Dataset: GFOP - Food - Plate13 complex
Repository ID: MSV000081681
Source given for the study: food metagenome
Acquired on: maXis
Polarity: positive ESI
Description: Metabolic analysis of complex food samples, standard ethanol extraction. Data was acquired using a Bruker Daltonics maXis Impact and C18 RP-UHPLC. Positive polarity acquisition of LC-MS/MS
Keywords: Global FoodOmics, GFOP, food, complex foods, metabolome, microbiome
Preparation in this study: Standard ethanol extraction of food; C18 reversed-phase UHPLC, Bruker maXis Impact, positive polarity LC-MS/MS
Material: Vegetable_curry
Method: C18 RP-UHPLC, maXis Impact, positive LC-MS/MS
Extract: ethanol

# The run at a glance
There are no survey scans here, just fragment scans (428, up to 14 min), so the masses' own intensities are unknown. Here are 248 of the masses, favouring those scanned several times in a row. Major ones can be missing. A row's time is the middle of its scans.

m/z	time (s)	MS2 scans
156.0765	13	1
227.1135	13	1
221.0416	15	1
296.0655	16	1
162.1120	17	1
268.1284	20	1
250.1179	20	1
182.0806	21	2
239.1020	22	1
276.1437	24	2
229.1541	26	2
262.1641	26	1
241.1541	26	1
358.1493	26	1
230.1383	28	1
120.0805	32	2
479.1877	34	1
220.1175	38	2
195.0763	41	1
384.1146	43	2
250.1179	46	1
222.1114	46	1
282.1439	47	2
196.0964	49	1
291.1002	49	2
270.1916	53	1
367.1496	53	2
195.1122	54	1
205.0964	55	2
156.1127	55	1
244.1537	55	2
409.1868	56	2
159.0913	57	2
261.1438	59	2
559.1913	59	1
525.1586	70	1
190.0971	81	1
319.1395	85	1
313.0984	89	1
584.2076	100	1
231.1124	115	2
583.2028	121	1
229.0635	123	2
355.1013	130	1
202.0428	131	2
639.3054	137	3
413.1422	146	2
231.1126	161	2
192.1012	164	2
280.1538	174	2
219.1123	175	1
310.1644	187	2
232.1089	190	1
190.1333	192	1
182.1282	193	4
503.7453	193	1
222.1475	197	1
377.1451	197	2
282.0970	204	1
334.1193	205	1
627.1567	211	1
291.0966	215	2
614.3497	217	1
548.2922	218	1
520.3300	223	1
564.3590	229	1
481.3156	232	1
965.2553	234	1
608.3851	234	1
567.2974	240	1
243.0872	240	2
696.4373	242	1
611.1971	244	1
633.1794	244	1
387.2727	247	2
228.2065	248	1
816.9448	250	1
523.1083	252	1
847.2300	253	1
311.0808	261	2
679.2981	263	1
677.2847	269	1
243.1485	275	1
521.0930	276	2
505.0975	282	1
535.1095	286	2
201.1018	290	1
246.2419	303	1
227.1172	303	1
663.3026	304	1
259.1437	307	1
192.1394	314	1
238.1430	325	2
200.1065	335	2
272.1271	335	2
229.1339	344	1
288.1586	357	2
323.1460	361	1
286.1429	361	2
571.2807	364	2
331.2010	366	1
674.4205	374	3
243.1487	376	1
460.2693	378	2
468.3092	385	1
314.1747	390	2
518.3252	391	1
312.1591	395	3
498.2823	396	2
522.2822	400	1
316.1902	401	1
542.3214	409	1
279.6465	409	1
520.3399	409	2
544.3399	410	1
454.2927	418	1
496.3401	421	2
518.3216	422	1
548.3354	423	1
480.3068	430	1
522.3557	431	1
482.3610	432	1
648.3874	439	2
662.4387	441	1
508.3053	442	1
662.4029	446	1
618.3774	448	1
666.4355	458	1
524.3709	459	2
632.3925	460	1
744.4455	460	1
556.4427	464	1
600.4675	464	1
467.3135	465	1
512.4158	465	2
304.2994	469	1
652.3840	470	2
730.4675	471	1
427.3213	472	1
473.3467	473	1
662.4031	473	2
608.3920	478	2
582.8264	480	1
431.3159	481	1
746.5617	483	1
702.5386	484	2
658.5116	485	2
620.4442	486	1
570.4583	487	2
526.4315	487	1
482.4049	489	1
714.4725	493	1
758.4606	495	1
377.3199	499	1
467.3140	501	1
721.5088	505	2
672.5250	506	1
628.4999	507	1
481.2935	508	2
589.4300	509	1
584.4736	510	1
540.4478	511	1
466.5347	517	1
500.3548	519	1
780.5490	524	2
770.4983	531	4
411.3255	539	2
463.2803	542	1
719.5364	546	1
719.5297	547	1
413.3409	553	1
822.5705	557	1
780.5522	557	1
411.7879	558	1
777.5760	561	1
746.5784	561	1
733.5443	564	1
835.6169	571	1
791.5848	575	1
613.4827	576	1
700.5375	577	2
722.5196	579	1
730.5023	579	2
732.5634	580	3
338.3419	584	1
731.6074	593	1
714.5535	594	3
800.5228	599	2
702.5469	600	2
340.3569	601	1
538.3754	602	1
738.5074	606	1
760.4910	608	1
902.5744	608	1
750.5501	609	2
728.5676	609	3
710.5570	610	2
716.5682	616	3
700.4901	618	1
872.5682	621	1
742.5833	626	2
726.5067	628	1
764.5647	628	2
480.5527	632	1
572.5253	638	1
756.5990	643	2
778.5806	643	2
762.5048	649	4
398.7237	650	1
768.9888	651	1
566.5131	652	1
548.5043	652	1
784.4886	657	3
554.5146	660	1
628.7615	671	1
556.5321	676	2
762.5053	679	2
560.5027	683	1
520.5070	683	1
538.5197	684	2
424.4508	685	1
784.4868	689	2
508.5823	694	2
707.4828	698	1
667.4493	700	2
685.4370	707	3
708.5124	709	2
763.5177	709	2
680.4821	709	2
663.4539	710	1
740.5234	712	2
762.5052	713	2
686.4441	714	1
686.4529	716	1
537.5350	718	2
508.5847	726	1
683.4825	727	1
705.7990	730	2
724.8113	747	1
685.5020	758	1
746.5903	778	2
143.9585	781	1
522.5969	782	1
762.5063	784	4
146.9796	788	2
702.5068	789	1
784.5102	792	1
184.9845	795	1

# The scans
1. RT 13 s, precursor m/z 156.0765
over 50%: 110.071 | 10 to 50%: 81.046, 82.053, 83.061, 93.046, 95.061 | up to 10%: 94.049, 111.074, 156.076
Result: [M+H]+ of histidine (C6H9N3O2); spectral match. NC(Cc1cnc[nH]1)C(=O)O.
Peak formulas, by exact mass:
- 156.076 C6H10N3O2+ precursor
- 110.071 C5H8N3+ histidine immonium
- 95.061 C5H7N2+
- 93.046 C5H5N2+
- 83.061 C4H7N2+ (piece *Cc1cnc[nH]1)
- 81.046 C4H5N2+ (piece *Cc1cnc[nH]1)

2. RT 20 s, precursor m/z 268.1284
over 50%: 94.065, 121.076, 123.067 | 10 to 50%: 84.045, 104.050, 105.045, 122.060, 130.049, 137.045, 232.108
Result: [M+H]+ of C12H17N3O4; best candidate, uncertain: Agaritine, NC(CCC(=O)NNc1ccc(CO)cc1)C(=O)O.
Peak formulas, by exact mass:
- 232.108 C12H14N3O2+
- 130.049 C5H8NO3+
- 122.060 C7H8NO+
- 121.076 C7H9N2+
- 105.045 C6H5N2+
- 104.050 C7H6N+
- 94.065 C6H8N+
- 84.045 C4H6NO+
Chance of each structure for C12H17N3O4 [M+H]+:
- Agaritine, NC(CCC(=O)NNc1ccc(CO)cc1)C(=O)O 51%
- not listed 49%

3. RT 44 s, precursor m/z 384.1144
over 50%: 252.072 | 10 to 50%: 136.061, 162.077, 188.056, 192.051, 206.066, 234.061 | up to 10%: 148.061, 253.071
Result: Level 2: S-N6-succinyladenosine | C14H17N5O8 | [M+H]+ | O=C(O)CC(Nc1ncnc2c1ncn2C1OC(CO)C(O)C1O)C(=O)O.
Peak formulas, by exact mass:
- 252.072 C9H10N5O4+ (piece *n1cnc2c(NC(CC(=O)O)C(=O)O)ncnc21)

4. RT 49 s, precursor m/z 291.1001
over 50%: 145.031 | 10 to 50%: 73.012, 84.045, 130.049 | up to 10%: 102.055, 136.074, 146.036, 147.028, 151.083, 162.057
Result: Tentative: Glutamyl-S-allylcysteine (C11H18N2O5S, [M+H]+), N(C(=O)CCC(N)C(=O)O)C(CSCC=C)C(=O)O, or a close isomer.
Peak formulas, by exact mass:
- 162.057 C6H12NO2S+
- 145.031 C6H9O2S+
- 130.049 C5H8NO3+
- 84.045 C4H6NO+

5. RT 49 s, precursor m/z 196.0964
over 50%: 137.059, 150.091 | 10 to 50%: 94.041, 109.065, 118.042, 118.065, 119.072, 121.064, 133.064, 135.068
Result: Level 3: C10H13NO3 | [M+H]+ | 2-amino-3-(4-methoxyphenyl)propanoic acid or isomer | COc1ccc(CC(N)C(=O)O)cc1.
Peak formulas, by exact mass:
- 150.091 C9H12NO+
- 137.059 C8H9O2+
- 133.064 C9H9O+
- 121.064 C8H9O+
- 118.065 C8H8N+
- 109.065 C7H9O+

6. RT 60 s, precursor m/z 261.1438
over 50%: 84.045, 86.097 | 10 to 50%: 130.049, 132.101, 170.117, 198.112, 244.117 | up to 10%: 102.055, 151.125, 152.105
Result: gamma-Glutamylleucine, C11H20N2O5, [M+H]+, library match (level 2). SMILES CC(C)CC(N=C(O)CCC(N)C(=O)O)C(=O)O Stereochemistry is not determined.
Peak formulas, by exact mass:
- 198.112 C10H16NO3+
- 170.117 C9H16NO2+
- 152.105 C9H14NO+
- 132.101 C6H14NO2+
- 130.049 C5H8NO3+
- 86.097 C5H12N+
- 84.045 C4H6NO+

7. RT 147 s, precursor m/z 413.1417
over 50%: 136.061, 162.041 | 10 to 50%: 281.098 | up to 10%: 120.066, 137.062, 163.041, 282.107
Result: [M+H]+ of N6-Threonylcarbamoyladenosine (C15H20N6O8); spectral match. n1(C2OC(CO)C(O)C2O)cnc2c(NC(=O)NC(C(=O)O)C(C)O)ncnc21.
Peak formulas, by exact mass:
- 282.107 C12H16N3O5+
- 281.098 C10H13N6O4+ (piece *n1cnc2c(NC(=O)NC(C(=O)O)C(C)O)ncnc21)
- 162.041 C6H4N5O+
- 120.066 C4H10NO3+ (piece *NC(C(=O)O)C(C)O)

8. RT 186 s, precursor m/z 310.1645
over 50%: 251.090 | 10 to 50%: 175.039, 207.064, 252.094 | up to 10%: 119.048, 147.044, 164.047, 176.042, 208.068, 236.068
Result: [M]+ of Sinapine (C16H24NO5); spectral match. COc1cc(C=CC(=O)OCC[N+](C)(C)C)cc(OC)c1O.
Peak formulas, by exact mass:
- 251.090 C13H15O5+ (piece *CCOC(=O)C=Cc1cc(OC)c(O)c(OC)c1)
- 207.064 C11H11O4+ (piece *C(=O)C=Cc1cc(OC)c(O)c(OC)c1)
- 147.044 C9H7O2+ coumaroyl acylium
- 119.048 C8H7O+

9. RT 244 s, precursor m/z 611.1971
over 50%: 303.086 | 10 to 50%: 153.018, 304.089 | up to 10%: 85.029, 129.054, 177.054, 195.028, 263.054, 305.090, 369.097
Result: Tentatively Hesperidin, COc1ccc(C2CC(=O)c3c(O)cc(OC4OC(COC5OC(C)C(O)C(O)C5O)C(O)C(O)C4O)cc3O2)cc1O or a related isomer (C28H34O15, [M+H]+). Class: Flavonoids.
Peak formulas, by exact mass:
- 303.086 C16H15O6+
- 263.054 C13H11O6+
- 195.028 C9H7O5+
- 177.054 C10H9O3+
- 153.018 C7H5O4+
- 129.054 C6H9O3+
- 85.029 C4H5O2+

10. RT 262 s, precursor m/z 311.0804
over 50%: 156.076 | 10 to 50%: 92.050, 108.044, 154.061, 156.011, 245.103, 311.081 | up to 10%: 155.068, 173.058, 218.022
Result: Likely Sulfadimethoxine, COc1cc(NS(=O)(=O)c2ccc(N)cc2)nc(OC)n1 (C12H14N4O4S, [M+H]+).
Peak formulas, by exact mass:
- 311.081 C12H15N4O4S+ precursor
- 245.103 C12H13N4O2+
- 218.022 C6H8N3O4S+ (piece *S(=O)(=O)Nc1cc(OC)nc(OC)n1)
- 156.076 C6H10N3O2+ (piece *Nc1cc(OC)nc(OC)n1)
- 156.011 C6H6NO2S+ (piece *S(=O)(=O)c1ccc(N)cc1)
- 154.061 C6H8N3O2+ (piece *Nc1cc(OC)nc(OC)n1)
- 108.044 C6H6NO+
- 92.050 C6H6N+ (piece *c1ccc(N)cc1)
Chance of each structure for C12H14N4O4S [M+H]+:
- Sulfadimethoxine, COc1cc(NS(=O)(=O)c2ccc(N)cc2)nc(OC)n1 79%
- sulphamoprine, COc1cc(OC)nc(NS(=O)(=O)c2ccc(N)cc2)n1 9%
- Sulfadoxine, COc1ncnc(NS(=O)(=O)c2ccc(N)cc2)c1OC 5%
- not listed 7%

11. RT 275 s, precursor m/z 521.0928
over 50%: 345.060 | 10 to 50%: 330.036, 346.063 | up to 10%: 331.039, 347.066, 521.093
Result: Tentatively COc1c(-c2ccc(OC3OC(C(=O)O)C(O)C(O)C3O)c(O)c2)oc2cc3c(c(O)c2c1=O)OCO3 or a related isomer (C23H20O14, [M+H]+). Class: Flavonoids.
Peak formulas, by exact mass:
- 521.093 C23H21O14+ precursor
- 345.060 C17H13O8+
Chance of each structure for C23H20O14 [M+H]+:
- COc1c(-c2ccc(OC3OC(C(=O)O)C(O)C(O)C3O)c(O)c2)oc2cc3c(c(O)c2c1=O)OCO3 24%
- not listed 76%

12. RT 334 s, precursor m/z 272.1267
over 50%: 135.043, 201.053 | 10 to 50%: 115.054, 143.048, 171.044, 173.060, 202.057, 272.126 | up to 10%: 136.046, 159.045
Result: Piperyline, C16H17NO3, [M+H]+, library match (level 2). SMILES O=C(C=CC=Cc1ccc2c(c1)OCO2)N1CCCC1.
Peak formulas, by exact mass:
- 272.126 C16H18NO3+ precursor
- 201.053 C12H9O3+ (piece *C(=O)C=CC=Cc1ccc2c(c1)OCO2)
- 173.060 C11H9O2+ (piece *C=CC=Cc1ccc2c(c1)OCO2)
- 171.044 C11H7O2+
- 143.048 C10H7O+
- 135.043 C8H7O2+
- 115.054 C9H7+

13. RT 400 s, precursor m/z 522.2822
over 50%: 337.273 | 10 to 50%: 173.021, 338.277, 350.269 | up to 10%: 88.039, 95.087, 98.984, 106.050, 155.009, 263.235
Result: Likely the lipid LPS 18:2 (C24H44NO9P, [M+H]+).
Peak formulas, by exact mass:
- 350.269 C21H36NO3+
- 337.273 C21H37O3+
- 263.235 C18H31O+
- 173.021 C3H10O6P+
- 155.009 C3H8O5P+
- 106.050 C3H8NO3+
- 98.984 H4O4P+
- 88.039 C3H6NO2+

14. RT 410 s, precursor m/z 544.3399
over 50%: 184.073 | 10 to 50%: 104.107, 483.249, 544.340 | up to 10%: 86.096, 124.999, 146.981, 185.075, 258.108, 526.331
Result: Likely the lipid LPC 20:4 (C28H50NO7P, [M+H]+).
Peak formulas, by exact mass:
- 544.340 C28H51NO7P+ precursor
- 526.331 C28H49NO6P+
- 258.108 C8H21NO6P+
- 184.073 C5H15NO4P+
- 124.999 C2H6O4P+
- 104.107 C5H14NO+
- 86.096 C5H12N+

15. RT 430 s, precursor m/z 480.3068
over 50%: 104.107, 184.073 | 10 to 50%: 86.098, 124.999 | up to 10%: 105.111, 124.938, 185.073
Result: Level 3: LPC 15:1 | C23H46NO7P | [M+H]+. The chain is known only by its carbons and double bonds.
Peak formulas, by exact mass:
- 184.073 C5H15NO4P+
- 124.999 C2H6O4P+
- 104.107 C5H14NO+

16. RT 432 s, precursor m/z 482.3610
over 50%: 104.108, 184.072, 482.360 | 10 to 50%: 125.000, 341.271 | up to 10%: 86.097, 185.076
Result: Likely the lipid LPC O-16:0 (C24H52NO6P, [M+H]+).
Peak formulas, by exact mass:
- 482.360 C24H53NO6P+ precursor
- 184.072 C5H15NO4P+
- 125.000 C2H6O4P+
- 104.108 C5H14NO+
- 86.097 C5H12N+

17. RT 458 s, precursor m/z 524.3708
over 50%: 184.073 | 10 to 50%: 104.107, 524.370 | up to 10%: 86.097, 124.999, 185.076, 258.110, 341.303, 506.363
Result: [M+H]+ of LPC 18:0, C26H54NO7P (rule-based lipid annotation).
Peak formulas, by exact mass:
- 524.370 C26H55NO7P+ precursor
- 506.363 C26H53NO6P+
- 341.303 C21H41O3+
- 184.073 C5H15NO4P+
- 124.999 C2H6O4P+
- 104.107 C5H14NO+

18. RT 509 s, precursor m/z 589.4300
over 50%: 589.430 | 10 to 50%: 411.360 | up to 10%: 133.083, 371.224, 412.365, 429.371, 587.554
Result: Tentatively CCCCCCCCCCCCCCOCCOCCOCCOCCOCCOCCOCCOCCO or a related isomer (C30H62O9, [M+Na]+). Another ion of the same compound would help confirm this.
Peak formulas, by exact mass:
- 589.430 C30H62NaO9+ precursor
- 371.224 C16H35O9+

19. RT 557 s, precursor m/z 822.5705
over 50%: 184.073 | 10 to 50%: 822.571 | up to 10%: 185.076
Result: Likely the lipid PC 38:6;O (C46H80NO9P, [M+H]+).
Peak formulas, by exact mass:
- 822.571 C46H81NO9P+ precursor
- 184.073 C5H15NO4P+

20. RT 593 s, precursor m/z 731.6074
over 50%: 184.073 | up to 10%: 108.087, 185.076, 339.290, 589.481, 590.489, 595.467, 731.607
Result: SM 36:1;O2, C41H83N2O6P, [M+H]+; sphingomyelin by its class-specific fragments.
Peak formulas, by exact mass:
- 731.607 C41H84N2O6P+ precursor
- 184.073 C5H15NO4P+

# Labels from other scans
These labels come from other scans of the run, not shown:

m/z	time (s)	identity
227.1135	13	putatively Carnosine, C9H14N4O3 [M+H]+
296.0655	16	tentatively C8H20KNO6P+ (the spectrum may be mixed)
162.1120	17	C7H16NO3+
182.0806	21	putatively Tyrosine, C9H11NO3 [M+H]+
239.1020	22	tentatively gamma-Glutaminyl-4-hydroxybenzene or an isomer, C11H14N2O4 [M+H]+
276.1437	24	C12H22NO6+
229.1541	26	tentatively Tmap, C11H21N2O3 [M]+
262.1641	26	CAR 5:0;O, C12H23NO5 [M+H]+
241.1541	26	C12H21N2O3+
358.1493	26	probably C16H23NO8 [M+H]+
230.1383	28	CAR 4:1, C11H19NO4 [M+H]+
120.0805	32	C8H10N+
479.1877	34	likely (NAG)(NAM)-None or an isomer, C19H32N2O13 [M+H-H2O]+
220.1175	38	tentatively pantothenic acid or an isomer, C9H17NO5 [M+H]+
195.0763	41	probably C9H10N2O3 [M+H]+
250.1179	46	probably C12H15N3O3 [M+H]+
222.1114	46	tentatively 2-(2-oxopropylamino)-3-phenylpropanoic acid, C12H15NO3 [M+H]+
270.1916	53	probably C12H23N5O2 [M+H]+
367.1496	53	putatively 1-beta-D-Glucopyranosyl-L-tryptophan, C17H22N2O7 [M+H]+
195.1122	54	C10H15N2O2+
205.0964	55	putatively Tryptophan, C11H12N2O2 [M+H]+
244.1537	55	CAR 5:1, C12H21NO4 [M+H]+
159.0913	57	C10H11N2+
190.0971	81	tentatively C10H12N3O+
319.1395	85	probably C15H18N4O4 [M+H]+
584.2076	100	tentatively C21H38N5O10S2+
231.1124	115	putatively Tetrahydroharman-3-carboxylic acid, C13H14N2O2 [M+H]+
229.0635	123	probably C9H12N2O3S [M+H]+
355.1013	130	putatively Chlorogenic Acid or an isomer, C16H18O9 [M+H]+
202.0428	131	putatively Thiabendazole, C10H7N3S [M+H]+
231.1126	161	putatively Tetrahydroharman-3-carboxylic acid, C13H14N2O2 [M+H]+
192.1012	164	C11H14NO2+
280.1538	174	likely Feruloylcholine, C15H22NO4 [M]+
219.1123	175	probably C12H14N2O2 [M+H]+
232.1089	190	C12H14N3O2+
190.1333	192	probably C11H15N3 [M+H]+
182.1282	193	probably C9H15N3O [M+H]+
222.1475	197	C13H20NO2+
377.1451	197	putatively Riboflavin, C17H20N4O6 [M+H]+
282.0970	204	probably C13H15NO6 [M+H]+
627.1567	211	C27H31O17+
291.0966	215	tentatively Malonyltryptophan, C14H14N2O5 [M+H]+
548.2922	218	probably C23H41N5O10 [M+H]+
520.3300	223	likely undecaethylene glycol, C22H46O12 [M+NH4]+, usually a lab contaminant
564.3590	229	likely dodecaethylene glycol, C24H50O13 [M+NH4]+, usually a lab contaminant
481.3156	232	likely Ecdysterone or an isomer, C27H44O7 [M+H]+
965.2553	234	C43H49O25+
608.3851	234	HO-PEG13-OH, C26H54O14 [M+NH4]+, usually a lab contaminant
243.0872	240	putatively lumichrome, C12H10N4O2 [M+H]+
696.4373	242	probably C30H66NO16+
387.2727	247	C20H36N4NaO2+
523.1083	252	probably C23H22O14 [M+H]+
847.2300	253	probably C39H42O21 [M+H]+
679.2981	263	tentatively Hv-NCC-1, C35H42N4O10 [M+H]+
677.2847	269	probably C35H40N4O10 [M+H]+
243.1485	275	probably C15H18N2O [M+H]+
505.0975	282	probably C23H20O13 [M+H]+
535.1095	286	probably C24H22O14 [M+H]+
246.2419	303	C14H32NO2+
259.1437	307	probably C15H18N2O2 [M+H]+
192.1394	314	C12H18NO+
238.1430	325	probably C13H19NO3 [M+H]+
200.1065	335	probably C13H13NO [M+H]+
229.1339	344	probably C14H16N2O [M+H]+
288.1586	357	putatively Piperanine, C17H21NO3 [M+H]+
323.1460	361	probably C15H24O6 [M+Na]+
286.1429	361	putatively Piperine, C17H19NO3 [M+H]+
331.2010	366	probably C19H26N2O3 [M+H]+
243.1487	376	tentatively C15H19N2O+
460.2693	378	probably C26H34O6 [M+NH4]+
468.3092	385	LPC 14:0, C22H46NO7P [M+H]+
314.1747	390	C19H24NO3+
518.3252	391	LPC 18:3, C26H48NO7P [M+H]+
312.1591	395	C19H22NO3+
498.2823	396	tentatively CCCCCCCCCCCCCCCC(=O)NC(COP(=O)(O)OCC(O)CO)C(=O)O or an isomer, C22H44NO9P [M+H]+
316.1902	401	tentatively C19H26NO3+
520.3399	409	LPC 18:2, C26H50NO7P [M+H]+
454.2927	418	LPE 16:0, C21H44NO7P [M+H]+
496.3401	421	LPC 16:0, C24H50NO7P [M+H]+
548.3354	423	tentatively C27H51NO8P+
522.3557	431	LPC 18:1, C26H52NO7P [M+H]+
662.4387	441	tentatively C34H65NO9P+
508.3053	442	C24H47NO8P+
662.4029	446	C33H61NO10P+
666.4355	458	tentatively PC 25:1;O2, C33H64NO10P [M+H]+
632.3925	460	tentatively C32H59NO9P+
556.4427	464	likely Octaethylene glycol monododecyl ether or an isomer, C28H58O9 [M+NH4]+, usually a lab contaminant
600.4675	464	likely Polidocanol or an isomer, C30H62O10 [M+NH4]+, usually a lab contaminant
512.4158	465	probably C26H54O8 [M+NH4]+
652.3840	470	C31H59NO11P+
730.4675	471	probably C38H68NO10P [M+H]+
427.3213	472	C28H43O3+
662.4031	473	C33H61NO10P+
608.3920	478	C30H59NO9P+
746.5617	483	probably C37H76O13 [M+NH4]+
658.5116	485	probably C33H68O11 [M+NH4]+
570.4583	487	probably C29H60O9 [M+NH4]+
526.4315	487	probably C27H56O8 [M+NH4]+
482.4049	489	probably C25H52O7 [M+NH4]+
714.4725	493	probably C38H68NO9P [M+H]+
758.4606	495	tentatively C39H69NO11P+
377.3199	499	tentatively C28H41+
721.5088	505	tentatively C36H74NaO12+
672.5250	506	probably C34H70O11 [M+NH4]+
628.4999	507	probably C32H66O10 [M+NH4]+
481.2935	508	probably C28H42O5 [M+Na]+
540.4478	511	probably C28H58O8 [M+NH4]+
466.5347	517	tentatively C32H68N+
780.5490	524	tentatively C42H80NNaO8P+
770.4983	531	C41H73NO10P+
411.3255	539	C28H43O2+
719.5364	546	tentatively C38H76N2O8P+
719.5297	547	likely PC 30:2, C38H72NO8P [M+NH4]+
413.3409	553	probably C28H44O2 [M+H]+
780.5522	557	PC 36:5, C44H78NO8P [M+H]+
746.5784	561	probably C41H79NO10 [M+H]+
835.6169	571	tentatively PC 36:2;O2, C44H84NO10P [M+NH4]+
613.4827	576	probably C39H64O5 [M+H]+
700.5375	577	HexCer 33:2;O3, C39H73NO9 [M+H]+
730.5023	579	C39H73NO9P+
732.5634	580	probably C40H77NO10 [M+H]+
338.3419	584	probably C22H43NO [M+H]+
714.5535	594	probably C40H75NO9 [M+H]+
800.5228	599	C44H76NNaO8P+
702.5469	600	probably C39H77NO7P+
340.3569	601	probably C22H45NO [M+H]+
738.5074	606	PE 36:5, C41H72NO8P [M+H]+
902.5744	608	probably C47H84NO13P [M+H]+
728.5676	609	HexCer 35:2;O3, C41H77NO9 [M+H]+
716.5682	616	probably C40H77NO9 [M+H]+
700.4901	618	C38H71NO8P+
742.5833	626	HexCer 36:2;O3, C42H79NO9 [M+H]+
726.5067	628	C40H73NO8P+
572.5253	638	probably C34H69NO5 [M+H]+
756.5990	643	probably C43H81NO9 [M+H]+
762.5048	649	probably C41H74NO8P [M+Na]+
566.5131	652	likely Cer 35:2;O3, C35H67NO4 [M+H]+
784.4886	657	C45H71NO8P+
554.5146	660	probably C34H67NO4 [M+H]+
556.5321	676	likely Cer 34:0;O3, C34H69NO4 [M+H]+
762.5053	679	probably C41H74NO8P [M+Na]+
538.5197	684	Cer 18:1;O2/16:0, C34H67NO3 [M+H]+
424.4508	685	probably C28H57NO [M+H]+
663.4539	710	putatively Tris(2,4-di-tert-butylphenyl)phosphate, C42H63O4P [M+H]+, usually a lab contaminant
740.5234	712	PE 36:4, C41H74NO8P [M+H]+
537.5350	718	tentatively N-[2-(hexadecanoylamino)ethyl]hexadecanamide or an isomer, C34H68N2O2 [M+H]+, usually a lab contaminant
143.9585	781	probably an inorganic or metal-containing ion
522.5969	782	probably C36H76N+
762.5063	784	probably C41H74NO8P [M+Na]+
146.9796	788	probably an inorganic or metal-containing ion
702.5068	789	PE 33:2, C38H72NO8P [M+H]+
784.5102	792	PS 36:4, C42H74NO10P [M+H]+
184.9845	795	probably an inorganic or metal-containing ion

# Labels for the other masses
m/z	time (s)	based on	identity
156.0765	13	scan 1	putatively histidine, C6H9N3O2 [M+H]+
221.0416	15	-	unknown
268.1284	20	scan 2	tentatively Agaritine, C12H17N3O4 [M+H]+
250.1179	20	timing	probably [M+H-H2O]+ of the molecule that gives 268.1284 (tentatively Agaritine)
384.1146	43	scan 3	putatively S-N6-succinyladenosine, C14H17N5O8 [M+H]+
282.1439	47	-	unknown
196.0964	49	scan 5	tentatively 2-amino-3-(4-methoxyphenyl)propanoic acid or an isomer, C10H13NO3 [M+H]+
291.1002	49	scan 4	tentatively Glutamyl-S-allylcysteine or an isomer, C11H18N2O5S [M+H]+
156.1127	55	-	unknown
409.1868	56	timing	probably [2M+H]+ of the molecule that gives 205.0964 (putatively Tryptophan)
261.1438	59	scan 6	putatively gamma-Glutamylleucine or an isomer, C11H20N2O5 [M+H]+
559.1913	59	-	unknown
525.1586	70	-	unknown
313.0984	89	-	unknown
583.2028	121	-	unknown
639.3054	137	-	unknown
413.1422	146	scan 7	putatively N6-Threonylcarbamoyladenosine, C15H20N6O8 [M+H]+
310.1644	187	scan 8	putatively Sinapine, C16H24NO5 [M]+
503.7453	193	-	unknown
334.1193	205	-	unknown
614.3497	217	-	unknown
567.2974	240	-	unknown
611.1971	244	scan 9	tentatively Hesperidin or an isomer, C28H34O15 [M+H]+
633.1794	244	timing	probably [M+Na]+ of the molecule that gives 611.1971 (tentatively Hesperidin or an isomer)
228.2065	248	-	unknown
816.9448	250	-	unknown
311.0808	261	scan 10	likely Sulfadimethoxine, C12H14N4O4S [M+H]+, often an added standard
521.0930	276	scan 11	tentatively COc1c(-c2ccc(OC3OC(C(=O)O)C(O)C(O)C3O)c(O)c2)oc2cc3c(c(O)c2c1=O)OCO3 or an isomer, C23H20O14 [M+H]+
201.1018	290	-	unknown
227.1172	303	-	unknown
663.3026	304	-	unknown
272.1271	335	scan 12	putatively Piperyline, C16H17NO3 [M+H]+
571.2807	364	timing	probably [2M+H]+ of the molecule that gives 286.1429 (putatively Piperine)
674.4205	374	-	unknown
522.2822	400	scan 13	likely LPS 18:2, C24H44NO9P [M+H]+
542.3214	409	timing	probably [M+Na]+ of the molecule that gives 520.3399 (LPC 18:2)
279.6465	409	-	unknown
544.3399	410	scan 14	likely LPC 20:4, C28H50NO7P [M+H]+
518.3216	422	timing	probably [M+Na]+ of the molecule that gives 496.3401 (LPC 16:0)
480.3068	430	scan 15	LPC 15:1, C23H46NO7P [M+H]+
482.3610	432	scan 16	likely LPC O-16:0, C24H52NO6P [M+H]+
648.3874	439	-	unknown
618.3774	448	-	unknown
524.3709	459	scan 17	LPC 18:0, C26H54NO7P [M+H]+
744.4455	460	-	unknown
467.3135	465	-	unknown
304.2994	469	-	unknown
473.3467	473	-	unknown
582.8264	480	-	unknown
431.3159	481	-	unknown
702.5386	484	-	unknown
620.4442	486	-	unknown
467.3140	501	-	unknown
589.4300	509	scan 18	tentatively CCCCCCCCCCCCCCOCCOCCOCCOCCOCCOCCOCCOCCO or an isomer, C30H62O9 [M+Na]+, usually a lab contaminant
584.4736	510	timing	probably [M+NH4]+ of the molecule that gives 589.4300 (tentatively CCCCCCCCCCCCCCOCCOCCOCCOCCOCCOCCOCCOCCO or an isomer), usually a lab contaminant
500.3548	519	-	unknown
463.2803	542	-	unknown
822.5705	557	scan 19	likely PC 38:6;O, C46H80NO9P [M+H]+
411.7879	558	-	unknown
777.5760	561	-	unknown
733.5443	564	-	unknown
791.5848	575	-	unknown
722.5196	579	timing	probably [M+Na]+ of the molecule that gives 700.5375 (HexCer 33:2;O3)
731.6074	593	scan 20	SM 36:1;O2, C41H83N2O6P [M+H]+
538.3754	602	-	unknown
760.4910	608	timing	probably [M+Na]+ of the molecule that gives 738.5074 (PE 36:5)
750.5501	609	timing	probably [M+Na]+ of the molecule that gives 728.5676 (HexCer 35:2;O3)
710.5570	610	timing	probably [M+H-H2O]+ of the molecule that gives 728.5676 (HexCer 35:2;O3)
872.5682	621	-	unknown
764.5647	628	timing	probably [M+Na]+ of the molecule that gives 742.5833 (HexCer 36:2;O3)
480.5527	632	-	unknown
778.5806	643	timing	probably [M+Na]+ of the molecule that gives 756.5990 (C43H81NO9)
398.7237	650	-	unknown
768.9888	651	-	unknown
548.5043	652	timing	probably [M+H-H2O]+ of the molecule that gives 566.5131 (likely Cer 35:2;O3)
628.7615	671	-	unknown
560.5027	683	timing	probably [M+Na]+ of the molecule that gives 538.5197 (Cer 18:1;O2/16:0)
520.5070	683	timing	probably [M+H-H2O]+ of the molecule that gives 538.5197 (Cer 18:1;O2/16:0)
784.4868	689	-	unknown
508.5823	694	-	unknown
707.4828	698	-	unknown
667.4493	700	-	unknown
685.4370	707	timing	probably [M+Na]+ of the molecule that gives 663.4539 (putatively Tris(2,4-di-tert-butylphenyl)phosphate), usually a lab contaminant
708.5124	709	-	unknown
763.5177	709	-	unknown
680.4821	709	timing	probably [M+NH4]+ of the molecule that gives 663.4539 (putatively Tris(2,4-di-tert-butylphenyl)phosphate), usually a lab contaminant
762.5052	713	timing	probably [M+Na]+ of the molecule that gives 740.5234 (PE 36:4)
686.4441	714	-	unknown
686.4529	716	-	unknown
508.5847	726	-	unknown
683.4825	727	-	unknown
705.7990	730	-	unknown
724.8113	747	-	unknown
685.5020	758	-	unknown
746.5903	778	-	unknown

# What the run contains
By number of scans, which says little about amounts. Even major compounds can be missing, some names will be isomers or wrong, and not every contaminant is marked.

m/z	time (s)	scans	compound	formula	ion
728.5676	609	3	HexCer 35:2;O3	C41H77NO9	[M+H]+
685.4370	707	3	putatively Tris(2,4-di-tert-butylphenyl)phosphate, usually a lab contaminant	C42H63O4P	probably [M+Na]+
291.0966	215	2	tentatively Malonyltryptophan	C14H14N2O5	[M+H]+
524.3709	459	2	LPC 18:0	C26H54NO7P	[M+H]+
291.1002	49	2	tentatively Glutamyl-S-allylcysteine or an isomer	C11H18N2O5S	[M+H]+
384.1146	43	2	putatively S-N6-succinyladenosine	C14H17N5O8	[M+H]+
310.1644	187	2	putatively Sinapine	C16H24NO5	[M]+
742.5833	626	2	HexCer 36:2;O3	C42H79NO9	[M+H]+
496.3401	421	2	LPC 16:0	C24H50NO7P	[M+H]+
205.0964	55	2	putatively Tryptophan	C11H12N2O2	[M+H]+
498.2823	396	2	tentatively CCCCCCCCCCCCCCCC(=O)NC(COP(=O)(O)OCC(O)CO)C(=O)O or an isomer	C22H44NO9P	[M+H]+
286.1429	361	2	putatively Piperine	C17H19NO3	[M+H]+
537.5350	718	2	tentatively N-[2-(hexadecanoylamino)ethyl]hexadecanamide or an isomer, usually a lab contaminant	C34H68N2O2	[M+H]+
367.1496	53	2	putatively 1-beta-D-Glucopyranosyl-L-tryptophan	C17H22N2O7	[M+H]+
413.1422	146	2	putatively N6-Threonylcarbamoyladenosine	C15H20N6O8	[M+H]+
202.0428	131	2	putatively Thiabendazole	C10H7N3S	[M+H]+
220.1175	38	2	tentatively pantothenic acid or an isomer	C9H17NO5	[M+H]+
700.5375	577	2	HexCer 33:2;O3	C39H73NO9	[M+H]+
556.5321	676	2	likely Cer 34:0;O3	C34H69NO4	[M+H]+
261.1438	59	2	putatively gamma-Glutamylleucine or an isomer	C11H20N2O5	[M+H]+
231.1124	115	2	putatively Tetrahydroharman-3-carboxylic acid	C13H14N2O2	[M+H]+
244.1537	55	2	CAR 5:1	C12H21NO4	[M+H]+
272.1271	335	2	putatively Piperyline	C16H17NO3	[M+H]+
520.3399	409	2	LPC 18:2	C26H50NO7P	[M+H]+
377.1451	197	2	putatively Riboflavin	C17H20N4O6	[M+H]+
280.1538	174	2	likely Feruloylcholine	C15H22NO4	[M]+
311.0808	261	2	likely Sulfadimethoxine, often an added standard	C12H14N4O4S	[M+H]+
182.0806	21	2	putatively Tyrosine	C9H11NO3	[M+H]+
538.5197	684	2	Cer 18:1;O2/16:0	C34H67NO3	[M+H]+
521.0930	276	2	tentatively COc1c(-c2ccc(OC3OC(C(=O)O)C(O)C(O)C3O)c(O)c2)oc2cc3c(c(O)c2c1=O)OCO3 or an isomer	C23H20O14	[M+H]+
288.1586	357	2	putatively Piperanine	C17H21NO3	[M+H]+
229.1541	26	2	tentatively Tmap	C11H21N2O3	[M]+
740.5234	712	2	PE 36:4	C41H74NO8P	[M+H]+
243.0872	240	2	putatively lumichrome	C12H10N4O2	[M+H]+
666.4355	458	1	tentatively PC 25:1;O2	C33H64NO10P	[M+H]+
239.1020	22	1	tentatively gamma-Glutaminyl-4-hydroxybenzene or an isomer	C11H14N2O4	[M+H]+
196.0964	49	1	tentatively 2-amino-3-(4-methoxyphenyl)propanoic acid or an isomer	C10H13NO3	[M+H]+
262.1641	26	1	CAR 5:0;O	C12H23NO5	[M+H]+
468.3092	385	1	LPC 14:0	C22H46NO7P	[M+H]+
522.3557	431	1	LPC 18:1	C26H52NO7P	[M+H]+
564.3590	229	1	likely dodecaethylene glycol, usually a lab contaminant	C24H50O13	[M+NH4]+
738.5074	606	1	PE 36:5	C41H72NO8P	[M+H]+
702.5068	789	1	PE 33:2	C38H72NO8P	[M+H]+
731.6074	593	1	SM 36:1;O2	C41H83N2O6P	[M+H]+
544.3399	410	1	likely LPC 20:4	C28H50NO7P	[M+H]+
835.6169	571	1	tentatively PC 36:2;O2	C44H84NO10P	[M+NH4]+
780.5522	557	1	PC 36:5	C44H78NO8P	[M+H]+
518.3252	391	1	LPC 18:3	C26H48NO7P	[M+H]+
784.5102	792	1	PS 36:4	C42H74NO10P	[M+H]+
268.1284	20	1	tentatively Agaritine	C12H17N3O4	[M+H]+
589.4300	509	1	tentatively CCCCCCCCCCCCCCOCCOCCOCCOCCOCCOCCOCCOCCO or an isomer, usually a lab contaminant	C30H62O9	[M+Na]+
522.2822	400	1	likely LPS 18:2	C24H44NO9P	[M+H]+
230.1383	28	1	CAR 4:1	C11H19NO4	[M+H]+
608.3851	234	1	HO-PEG13-OH, usually a lab contaminant	C26H54O14	[M+NH4]+
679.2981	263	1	tentatively Hv-NCC-1	C35H42N4O10	[M+H]+
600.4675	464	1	likely Polidocanol or an isomer, usually a lab contaminant	C30H62O10	[M+NH4]+
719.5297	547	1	likely PC 30:2	C38H72NO8P	[M+NH4]+
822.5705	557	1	likely PC 38:6;O	C46H80NO9P	[M+H]+
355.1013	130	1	putatively Chlorogenic Acid or an isomer	C16H18O9	[M+H]+
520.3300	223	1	likely undecaethylene glycol, usually a lab contaminant	C22H46O12	[M+NH4]+
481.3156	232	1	likely Ecdysterone or an isomer	C27H44O7	[M+H]+
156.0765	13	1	putatively histidine	C6H9N3O2	[M+H]+
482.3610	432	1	likely LPC O-16:0	C24H52NO6P	[M+H]+
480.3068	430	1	LPC 15:1	C23H46NO7P	[M+H]+
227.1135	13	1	putatively Carnosine	C9H14N4O3	[M+H]+
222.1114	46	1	tentatively 2-(2-oxopropylamino)-3-phenylpropanoic acid	C12H15NO3	[M+H]+
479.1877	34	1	likely (NAG)(NAM)-None or an isomer	C19H32N2O13	[M+H-H2O]+
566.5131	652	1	likely Cer 35:2;O3	C35H67NO4	[M+H]+
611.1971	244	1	tentatively Hesperidin or an isomer	C28H34O15	[M+H]+
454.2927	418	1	LPE 16:0	C21H44NO7P	[M+H]+